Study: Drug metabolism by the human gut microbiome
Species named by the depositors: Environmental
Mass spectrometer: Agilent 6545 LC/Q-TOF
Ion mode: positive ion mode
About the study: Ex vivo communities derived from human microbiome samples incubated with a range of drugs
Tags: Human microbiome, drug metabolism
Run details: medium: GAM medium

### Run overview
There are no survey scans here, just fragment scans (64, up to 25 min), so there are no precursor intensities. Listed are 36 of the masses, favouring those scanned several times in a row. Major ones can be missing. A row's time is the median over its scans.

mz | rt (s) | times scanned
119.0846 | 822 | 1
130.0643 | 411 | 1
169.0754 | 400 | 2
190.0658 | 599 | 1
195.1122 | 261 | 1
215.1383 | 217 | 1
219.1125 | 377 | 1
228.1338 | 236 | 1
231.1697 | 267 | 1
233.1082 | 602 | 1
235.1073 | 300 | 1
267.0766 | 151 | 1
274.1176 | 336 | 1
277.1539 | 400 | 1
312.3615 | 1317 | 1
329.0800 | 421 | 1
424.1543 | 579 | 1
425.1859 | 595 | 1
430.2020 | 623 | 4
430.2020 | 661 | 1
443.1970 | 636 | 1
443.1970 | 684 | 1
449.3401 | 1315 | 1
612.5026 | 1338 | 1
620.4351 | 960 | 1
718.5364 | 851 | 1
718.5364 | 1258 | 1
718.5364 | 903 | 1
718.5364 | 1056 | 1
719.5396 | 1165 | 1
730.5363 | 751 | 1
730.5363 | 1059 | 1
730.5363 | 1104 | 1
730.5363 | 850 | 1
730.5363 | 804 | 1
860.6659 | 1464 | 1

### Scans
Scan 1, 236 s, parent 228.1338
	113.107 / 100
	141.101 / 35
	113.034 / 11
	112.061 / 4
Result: Ion C10H18N3O3+, likely [M+H]+ of C10H17N3O3; structure open. Likely class: Carboxylic acids and derivatives.
Possible structures for C10H17N3O3 [M+H]+ (probability):
- CC(C)CC1NC(=O)C(CC(N)=O)NC1=O, p=10%
- Cordycedipeptide A, CCC(C)C1NC(=O)C(CC(N)=O)NC1=O, p=8%
- none of these, p=82%
Peak assignments:
- 113.034: C4H5N2O2+
- 113.107: C6H13N2+
- 141.101: C7H13N2O+ (C3H5NO2 lost)

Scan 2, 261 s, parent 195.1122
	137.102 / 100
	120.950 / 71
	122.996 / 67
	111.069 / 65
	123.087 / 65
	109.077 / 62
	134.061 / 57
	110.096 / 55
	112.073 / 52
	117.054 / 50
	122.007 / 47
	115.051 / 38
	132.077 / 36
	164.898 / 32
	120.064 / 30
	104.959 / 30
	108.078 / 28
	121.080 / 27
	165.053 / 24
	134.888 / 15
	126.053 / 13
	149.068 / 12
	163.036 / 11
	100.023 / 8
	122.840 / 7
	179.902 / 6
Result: Ion C10H15N2O2+, likely [M+H]+ of C10H14N2O2; structure open. Much of the strong signal is not assigned to this ion.

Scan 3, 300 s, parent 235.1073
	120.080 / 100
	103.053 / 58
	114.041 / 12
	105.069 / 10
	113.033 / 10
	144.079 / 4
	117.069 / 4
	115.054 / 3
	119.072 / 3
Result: Ion C12H15N2O3+, likely [M+H]+ of C12H14N2O3; structure open. Likely class: Carboxylic acids and derivatives.
Possible structures for C12H14N2O3 [M+H]+ (probability):
- CYCLO(-PHE-SER), O=C1NC(Cc2ccccc2)C(=O)NC1CO, p=43%
- 6-benzyl-3-hydroxy-3-methylpiperazine-2,5-dione, CC1(O)NC(=O)C(Cc2ccccc2)NC1=O, p=6%
- NC(CO)C1=NC(Cc2ccccc2)C(=O)O1 (in silico), p=3%
- none of these, p=48%
Peak assignments:
- 103.053: C8H7+
- 105.069: C8H9+
- 113.033: C4H5N2O2+
- 120.080: C8H10N+

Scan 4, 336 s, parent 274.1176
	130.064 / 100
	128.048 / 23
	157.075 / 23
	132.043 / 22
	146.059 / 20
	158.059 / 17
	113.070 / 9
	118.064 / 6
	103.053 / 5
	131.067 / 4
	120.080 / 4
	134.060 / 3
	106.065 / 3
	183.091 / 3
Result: Tentatively CC1NC(=O)C2CC3(O)c4ccccc4NC3N2C1=O or a related isomer (C14H15N3O3, [M+H]+). Likely class: Indoles and derivatives.
Possible structures for C14H15N3O3 [M+H]+ (probability):
- CC1NC(=O)C2CC3(O)c4ccccc4NC3N2C1=O, p=37%
- none of these, p=63%
Peak assignments:
- 103.053: C8H7+
- 113.070: C5H9N2O+
- 118.064: C8H8N+
- 128.048: C9H6N+
- 130.064: C9H8N+
- 132.043: C8H6NO+
- 146.059: C9H8NO+
- 157.075: C10H9N2+
- 158.059: C10H8NO+

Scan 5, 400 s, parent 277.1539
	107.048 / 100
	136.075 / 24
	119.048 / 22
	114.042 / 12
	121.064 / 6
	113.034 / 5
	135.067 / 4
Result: [M+H]+ of C15H20N2O3. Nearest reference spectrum Cyclo(Tyr-Leu), CC(C)CC1NC(=O)C(Cc2ccc(O)cc2)NC1=O; the fit is partial, so an isomer is as likely. (Organic acids and derivatives > Carboxylic acids and derivatives).
Peak assignments:
- 107.048: C7H7O+
- 113.034: C4H5N2O2+
- 119.048: C8H7O+
- 121.064: C8H9O+
- 136.075: C8H10NO+

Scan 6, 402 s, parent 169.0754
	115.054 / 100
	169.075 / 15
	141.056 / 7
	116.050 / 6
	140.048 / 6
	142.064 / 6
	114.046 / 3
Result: Putatively Norharman (C11H8N2, [M+H]+): c12cnccc1c1ccccc1[nH]2. Class: Indoles and derivatives.
Peak assignments:
- 115.054: C9H7+ (C2H2N2 lost)
- 116.050: C8H6N+ (C3H3N lost)
- 140.048: C10H6N+ (CH3N lost)
- 142.064: C10H8N+ (HCN lost)
- 169.075: precursor

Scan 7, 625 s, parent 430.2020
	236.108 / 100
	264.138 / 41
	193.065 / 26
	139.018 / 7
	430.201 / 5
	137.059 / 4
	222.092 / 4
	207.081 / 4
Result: Ion C24H29FNO5+, likely [M+H]+ of C24H28FNO5; structure open. Likely class: Organooxygen compounds.
Possible structures for C24H28FNO5 [M+H]+ (probability):
- COc1cc(C(C)=O)ccc1OCCCN1CCC(C(=O)c2ccc(F)cc2O)CC1 (in silico), p=18%
- none of these, p=82%

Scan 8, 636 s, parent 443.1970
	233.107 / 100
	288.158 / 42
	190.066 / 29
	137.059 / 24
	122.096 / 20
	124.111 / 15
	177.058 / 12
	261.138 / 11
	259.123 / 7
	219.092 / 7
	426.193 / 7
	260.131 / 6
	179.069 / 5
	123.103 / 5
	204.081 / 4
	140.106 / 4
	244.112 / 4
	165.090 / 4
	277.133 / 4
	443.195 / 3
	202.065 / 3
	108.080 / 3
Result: Tentatively COc1cc(C(C)=O)ccc1OCCC[N+]1([O-])CCC(c2noc3cc(F)ccc23)CC1 or a related isomer (C24H27FN2O5, [M+H]+). Likely class: Organooxygen compounds.
Possible structures for C24H27FN2O5 [M+H]+ (probability):
- COc1cc(C(C)=O)ccc1OCCC[N+]1([O-])CCC(c2noc3cc(F)ccc23)CC1, p=30%
- COc1cc(C(C)=O)ccc1OCCCN1CCC(c2c3ccc(F)cc3o[n+]2[O-])CC1, p=6%
- none of these, p=64%
Peak assignments:
- 122.096: C8H12N+
- 124.111: C8H14N+
- 140.106: C8H14NO+
- 443.195: precursor

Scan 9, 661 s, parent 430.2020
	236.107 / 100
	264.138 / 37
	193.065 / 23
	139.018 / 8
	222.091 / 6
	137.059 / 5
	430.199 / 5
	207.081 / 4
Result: Ion C24H29FNO5+, likely [M+H]+ of C24H28FNO5; structure open. Likely class: Organooxygen compounds.
Possible structures for C24H28FNO5 [M+H]+ (probability):
- COc1cc(C(C)=O)ccc1OCCCN1CCC(C(=O)c2ccc(F)cc2O)CC1 (in silico), p=18%
- none of these, p=82%

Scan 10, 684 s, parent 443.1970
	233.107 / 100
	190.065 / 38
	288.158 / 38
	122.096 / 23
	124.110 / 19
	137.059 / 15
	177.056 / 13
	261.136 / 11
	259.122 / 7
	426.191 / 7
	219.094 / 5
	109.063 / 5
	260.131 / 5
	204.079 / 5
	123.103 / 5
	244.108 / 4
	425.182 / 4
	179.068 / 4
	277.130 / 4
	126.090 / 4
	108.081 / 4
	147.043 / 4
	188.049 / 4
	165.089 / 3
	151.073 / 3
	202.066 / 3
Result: Tentatively COc1cc(C(C)=O)ccc1OCCC[N+]1([O-])CCC(c2noc3cc(F)ccc23)CC1 or a related isomer (C24H27FN2O5, [M+H]+). Likely class: Organooxygen compounds.
Possible structures for C24H27FN2O5 [M+H]+ (probability):
- COc1cc(C(C)=O)ccc1OCCC[N+]1([O-])CCC(c2noc3cc(F)ccc23)CC1, p=30%
- COc1cc(C(C)=O)ccc1OCCCN1CCC(c2c3ccc(F)cc3o[n+]2[O-])CC1, p=6%
- none of these, p=64%
Peak assignments:
- 109.063: C7H9O+
- 124.110: C8H14N+
- 177.056: C7H10FO4+
- 179.068: C10H11O3+
- 425.182: C24H26FN2O4+ (H2O lost)

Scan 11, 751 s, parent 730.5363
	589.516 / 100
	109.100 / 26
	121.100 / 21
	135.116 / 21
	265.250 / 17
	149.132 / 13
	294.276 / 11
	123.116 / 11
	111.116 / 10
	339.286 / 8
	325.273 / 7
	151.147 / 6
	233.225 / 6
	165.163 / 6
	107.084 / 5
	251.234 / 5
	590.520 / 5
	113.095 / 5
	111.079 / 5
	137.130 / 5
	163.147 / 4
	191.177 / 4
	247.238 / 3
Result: Lipid: PE 35:2 (C40H76NO8P, [M+H]+).
Peak assignments:
- 107.084: C8H11+
- 109.100: C8H13+
- 111.079: C7H11O+
- 111.116: C8H15+
- 113.095: C7H13O+
- 121.100: C9H13+
- 123.116: C9H15+
- 135.116: C10H15+
- 149.132: C11H17+
- 151.147: C11H19+
- 163.147: C12H19+
- 165.163: C12H21+
- 233.225: C17H29+
- 251.234: C17H31O+
- 265.250: C18H33O+
- 294.276: C19H36NO+
- 325.273: C20H37O3+
- 339.286: C21H39O3+
- 589.516: C38H69O4+

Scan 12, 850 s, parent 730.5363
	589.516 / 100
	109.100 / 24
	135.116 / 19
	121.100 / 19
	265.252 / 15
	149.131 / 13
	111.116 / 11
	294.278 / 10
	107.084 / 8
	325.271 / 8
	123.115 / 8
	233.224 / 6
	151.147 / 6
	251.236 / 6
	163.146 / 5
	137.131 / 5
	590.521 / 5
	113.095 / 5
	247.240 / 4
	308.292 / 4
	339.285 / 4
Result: [M+H]+ of PE 35:2, C40H76NO8P (rule-based lipid annotation).
Peak assignments:
- 107.084: C8H11+
- 109.100: C8H13+
- 111.116: C8H15+
- 113.095: C7H13O+
- 121.100: C9H13+
- 123.115: C9H15+
- 135.116: C10H15+
- 137.131: C10H17+
- 149.131: C11H17+
- 151.147: C11H19+
- 163.146: C12H19+
- 233.224: C17H29+
- 247.240: C18H31+
- 251.236: C17H31O+
- 265.252: C18H33O+
- 294.278: C19H36NO+
- 308.292: C20H38NO+
- 325.271: C20H37O3+
- 589.516: C38H69O4+

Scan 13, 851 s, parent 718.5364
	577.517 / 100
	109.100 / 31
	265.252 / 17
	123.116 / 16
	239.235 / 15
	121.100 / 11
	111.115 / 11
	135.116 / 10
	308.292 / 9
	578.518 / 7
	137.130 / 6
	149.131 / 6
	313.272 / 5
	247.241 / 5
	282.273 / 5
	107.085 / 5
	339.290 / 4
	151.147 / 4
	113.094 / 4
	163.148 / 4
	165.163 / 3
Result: Lipid: PE 34:1 (C39H76NO8P, [M+H]+). Only the total of carbons and double bonds is known.
Peak assignments:
- 107.085: C8H11+
- 109.100: C8H13+
- 111.115: C8H15+
- 121.100: C9H13+
- 123.116: C9H15+
- 135.116: C10H15+
- 149.131: C11H17+
- 151.147: C11H19+
- 239.235: C16H31O+
- 247.241: C18H31+
- 265.252: C18H33O+
- 308.292: C20H38NO+
- 313.272: C19H37O3+
- 577.517: C37H69O4+

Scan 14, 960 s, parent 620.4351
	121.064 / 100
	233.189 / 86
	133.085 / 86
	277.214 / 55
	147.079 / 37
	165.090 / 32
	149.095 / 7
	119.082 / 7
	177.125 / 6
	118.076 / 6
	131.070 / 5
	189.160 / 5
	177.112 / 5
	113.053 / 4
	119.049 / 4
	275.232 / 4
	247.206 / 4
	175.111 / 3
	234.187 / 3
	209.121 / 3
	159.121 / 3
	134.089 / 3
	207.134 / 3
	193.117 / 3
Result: Tentatively CCCCCCCCc1ccc(OCCOCCOCCOCCOCCOCCOCCOCCOCCO)cc1 or a related isomer (C32H58O10, [M+NH4]+). Likely class: Benzene and substituted derivatives.
Peak assignments:
- 119.049: C8H7O+
- 121.064: C8H9O+
- 131.070: C6H11O3+
- 133.085: C6H13O3+
- 147.079: C10H11O+
- 149.095: C10H13O+
- 165.090: C10H13O2+
- 177.112: C8H17O4+
- 233.189: C16H25O+
- 277.214: C18H29O2+

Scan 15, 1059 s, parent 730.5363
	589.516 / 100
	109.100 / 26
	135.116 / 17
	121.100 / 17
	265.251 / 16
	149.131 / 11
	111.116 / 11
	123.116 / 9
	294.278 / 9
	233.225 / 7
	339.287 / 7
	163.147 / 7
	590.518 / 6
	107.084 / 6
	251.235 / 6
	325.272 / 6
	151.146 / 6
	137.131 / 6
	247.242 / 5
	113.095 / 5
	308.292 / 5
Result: Lipid: PE 35:2 (C40H76NO8P, [M+H]+).
Peak assignments:
- 107.084: C8H11+
- 109.100: C8H13+
- 111.116: C8H15+
- 113.095: C7H13O+
- 121.100: C9H13+
- 123.116: C9H15+
- 135.116: C10H15+
- 137.131: C10H17+
- 149.131: C11H17+
- 151.146: C11H19+
- 163.147: C12H19+
- 233.225: C17H29+
- 247.242: C18H31+
- 251.235: C17H31O+
- 265.251: C18H33O+
- 294.278: C19H36NO+
- 308.292: C20H38NO+
- 325.272: C20H37O3+
- 339.287: C21H39O3+
- 589.516: C38H69O4+

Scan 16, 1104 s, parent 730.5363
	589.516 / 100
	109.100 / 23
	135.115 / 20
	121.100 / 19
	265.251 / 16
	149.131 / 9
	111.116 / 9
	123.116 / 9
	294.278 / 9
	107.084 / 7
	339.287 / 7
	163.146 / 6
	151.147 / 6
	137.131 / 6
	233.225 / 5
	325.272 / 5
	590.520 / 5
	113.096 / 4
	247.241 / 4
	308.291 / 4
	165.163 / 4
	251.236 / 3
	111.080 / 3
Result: Lipid: PE 35:2 (C40H76NO8P, [M+H]+).
Peak assignments:
- 107.084: C8H11+
- 109.100: C8H13+
- 111.116: C8H15+
- 113.096: C7H13O+
- 121.100: C9H13+
- 123.116: C9H15+
- 135.115: C10H15+
- 137.131: C10H17+
- 149.131: C11H17+
- 151.147: C11H19+
- 233.225: C17H29+
- 247.241: C18H31+
- 265.251: C18H33O+
- 294.278: C19H36NO+
- 325.272: C20H37O3+
- 339.287: C21H39O3+
- 589.516: C38H69O4+

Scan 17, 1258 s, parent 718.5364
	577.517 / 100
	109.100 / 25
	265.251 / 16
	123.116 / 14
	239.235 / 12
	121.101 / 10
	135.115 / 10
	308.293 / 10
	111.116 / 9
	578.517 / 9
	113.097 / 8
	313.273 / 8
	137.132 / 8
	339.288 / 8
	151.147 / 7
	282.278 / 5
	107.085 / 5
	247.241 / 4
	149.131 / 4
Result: [M+H]+ of PE 34:1, C39H76NO8P (rule-based lipid annotation). Sum composition; the individual chains are not resolved.
Peak assignments:
- 107.085: C8H11+
- 109.100: C8H13+
- 111.116: C8H15+
- 113.097: C7H13O+
- 121.101: C9H13+
- 123.116: C9H15+
- 137.132: C10H17+
- 151.147: C11H19+
- 239.235: C16H31O+
- 247.241: C18H31+
- 265.251: C18H33O+
- 282.278: C18H36NO+
- 308.293: C20H38NO+
- 313.273: C19H37O3+
- 339.288: C21H39O3+
- 577.517: C37H69O4+

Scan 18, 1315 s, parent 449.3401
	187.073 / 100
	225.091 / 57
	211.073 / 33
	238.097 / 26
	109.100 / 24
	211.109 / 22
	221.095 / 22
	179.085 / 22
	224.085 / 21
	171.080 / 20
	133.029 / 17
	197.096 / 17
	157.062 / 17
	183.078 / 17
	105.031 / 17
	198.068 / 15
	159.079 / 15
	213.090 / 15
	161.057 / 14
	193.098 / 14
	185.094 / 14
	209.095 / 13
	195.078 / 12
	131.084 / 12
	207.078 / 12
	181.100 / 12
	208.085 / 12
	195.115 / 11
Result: Ion C31H45O2+, likely [M+H]+ of C31H44O2; structure open. Likely class: Prenol lipids.
Possible structures (probability):
- CC(=CCC1=C(C)C(=O)c2ccccc2C1=O)CCC=C(C)CCCC(C)CCCC(C)C as [M+H]+, p=27%
- Phytonadione epoxide, (E,2S,3R)-, CC(=CCC12OC1(C)C(=O)c1ccccc1C2=O)CCCC(C)CCCC(C)CCCC(C)C as [M+H-H2O]+, p=9%
- none of these, p=64%
Peak assignments:
- 109.100: C8H13+
- 131.084: C10H11+
- 133.029: C8H5O2+
- 159.079: C11H11O+
- 171.080: C12H11O+
- 179.085: C14H11+
- 181.100: C14H13+
- 183.078: C13H11O+
- 185.094: C13H13O+
- 195.078: C14H11O+
- 195.115: C15H15+
- 197.096: C14H13O+
- 207.078: C15H11O+
- 209.095: C15H13O+
- 211.073: C14H11O2+
- 213.090: C14H13O2+
- 221.095: C16H13O+
- 225.091: C15H13O2+

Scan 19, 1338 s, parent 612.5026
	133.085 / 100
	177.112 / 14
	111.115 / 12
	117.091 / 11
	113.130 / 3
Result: Tentatively CCCCCCCCCCCCCCCCOCCOCCOCCOCCOCCOCCOCCOCCO or a related isomer (C32H66O9, [M+NH4]+). Likely class: Organooxygen compounds.
Possible structures for C32H66O9 [M+NH4]+ (probability):
- CCCCCCCCCCCCCCCCOCCOCCOCCOCCOCCOCCOCCOCCO, p=31%
- none of these, p=69%
Peak assignments:
- 111.115: C8H15+
- 117.091: C6H13O2+

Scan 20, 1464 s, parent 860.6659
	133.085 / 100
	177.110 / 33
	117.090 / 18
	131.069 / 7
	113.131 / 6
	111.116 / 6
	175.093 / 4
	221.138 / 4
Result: Tentatively CCCCCCCCCCCCCCCCCCOCCOCCOCCOCCOCCOCCOCCOCCOCCOCCOCCOCCOCCO or a related isomer (C44H90O14, [M+NH4]+). Likely class: Organooxygen compounds.
Possible structures for C44H90O14 [M+NH4]+ (probability):
- CCCCCCCCCCCCCCCCCCOCCOCCOCCOCCOCCOCCOCCOCCOCCOCCOCCOCCOCCO, p=44%
- none of these, p=56%
Peak assignments:
- 111.116: C8H15+
- 113.131: C8H17+
- 117.090: C6H13O2+
- 131.069: C6H11O3+
- 133.085: C6H13O3+
- 177.110: C8H17O4+

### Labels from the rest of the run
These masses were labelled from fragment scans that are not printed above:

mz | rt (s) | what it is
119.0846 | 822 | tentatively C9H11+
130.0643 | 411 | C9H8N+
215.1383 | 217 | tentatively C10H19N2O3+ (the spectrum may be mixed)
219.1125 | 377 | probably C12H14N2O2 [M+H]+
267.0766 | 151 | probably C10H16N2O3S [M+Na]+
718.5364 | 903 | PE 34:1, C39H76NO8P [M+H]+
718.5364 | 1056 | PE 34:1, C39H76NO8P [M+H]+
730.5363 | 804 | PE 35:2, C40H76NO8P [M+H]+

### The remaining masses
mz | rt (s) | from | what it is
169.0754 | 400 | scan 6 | putatively Norharman, C11H8N2 [M+H]+
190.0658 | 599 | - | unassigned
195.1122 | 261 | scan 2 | probably C10H14N2O2 [M+H]+ (the spectrum may be mixed)
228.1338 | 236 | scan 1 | probably C10H17N3O3 [M+H]+
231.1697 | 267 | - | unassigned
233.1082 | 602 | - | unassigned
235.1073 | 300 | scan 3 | probably C12H14N2O3 [M+H]+
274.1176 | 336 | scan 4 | tentatively CC1NC(=O)C2CC3(O)c4ccccc4NC3N2C1=O or an isomer, C14H15N3O3 [M+H]+
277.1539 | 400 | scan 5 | tentatively Cyclo(Tyr-Leu) or an isomer, C15H20N2O3 [M+H]+
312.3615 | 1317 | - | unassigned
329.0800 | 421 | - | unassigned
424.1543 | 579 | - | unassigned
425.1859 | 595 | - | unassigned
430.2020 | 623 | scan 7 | probably C24H28FNO5 [M+H]+
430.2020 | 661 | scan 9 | probably C24H28FNO5 [M+H]+
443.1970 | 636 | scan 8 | tentatively COc1cc(C(C)=O)ccc1OCCC[N+]1([O-])CCC(c2noc3cc(F)ccc23)CC1 or an isomer, C24H27FN2O5 [M+H]+
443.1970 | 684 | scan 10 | tentatively COc1cc(C(C)=O)ccc1OCCC[N+]1([O-])CCC(c2noc3cc(F)ccc23)CC1 or an isomer, C24H27FN2O5 [M+H]+
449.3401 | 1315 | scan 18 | probably C31H44O2 [M+H]+
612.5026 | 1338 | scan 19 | tentatively CCCCCCCCCCCCCCCCOCCOCCOCCOCCOCCOCCOCCOCCO or an isomer, C32H66O9 [M+NH4]+, usually a lab contaminant
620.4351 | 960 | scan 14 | tentatively CCCCCCCCc1ccc(OCCOCCOCCOCCOCCOCCOCCOCCOCCO)cc1 or an isomer, C32H58O10 [M+NH4]+, usually a lab contaminant
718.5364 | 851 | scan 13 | PE 34:1, C39H76NO8P [M+H]+
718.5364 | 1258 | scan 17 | PE 34:1, C39H76NO8P [M+H]+
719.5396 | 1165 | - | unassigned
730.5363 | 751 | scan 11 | PE 35:2, C40H76NO8P [M+H]+
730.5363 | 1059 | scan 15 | PE 35:2, C40H76NO8P [M+H]+
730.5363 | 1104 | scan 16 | PE 35:2, C40H76NO8P [M+H]+
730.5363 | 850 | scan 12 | PE 35:2, C40H76NO8P [M+H]+
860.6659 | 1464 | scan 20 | tentatively CCCCCCCCCCCCCCCCCCOCCOCCOCCOCCOCCOCCOCCOCCOCCOCCOCCOCCOCCO or an isomer, C44H90O14 [M+NH4]+, usually a lab contaminant

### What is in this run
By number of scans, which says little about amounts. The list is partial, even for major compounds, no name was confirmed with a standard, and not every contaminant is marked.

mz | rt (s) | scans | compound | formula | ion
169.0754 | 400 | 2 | putatively Norharman | C11H8N2 | [M+H]+
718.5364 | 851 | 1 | PE 34:1 | C39H76NO8P | [M+H]+
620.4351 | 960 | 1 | tentatively CCCCCCCCc1ccc(OCCOCCOCCOCCOCCOCCOCCOCCOCCO)cc1 or an isomer, usually a lab contaminant | C32H58O10 | [M+NH4]+
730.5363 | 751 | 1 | PE 35:2 | C40H76NO8P | [M+H]+
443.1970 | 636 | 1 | tentatively COc1cc(C(C)=O)ccc1OCCC[N+]1([O-])CCC(c2noc3cc(F)ccc23)CC1 or an isomer | C24H27FN2O5 | [M+H]+
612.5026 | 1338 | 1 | tentatively CCCCCCCCCCCCCCCCOCCOCCOCCOCCOCCOCCOCCOCCO or an isomer, usually a lab contaminant | C32H66O9 | [M+NH4]+
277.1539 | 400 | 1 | tentatively Cyclo(Tyr-Leu) or an isomer | C15H20N2O3 | [M+H]+
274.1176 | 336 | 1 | tentatively CC1NC(=O)C2CC3(O)c4ccccc4NC3N2C1=O or an isomer | C14H15N3O3 | [M+H]+
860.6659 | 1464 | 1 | tentatively CCCCCCCCCCCCCCCCCCOCCOCCOCCOCCOCCOCCOCCOCCOCCOCCOCCOCCOCCO or an isomer, usually a lab contaminant | C44H90O14 | [M+NH4]+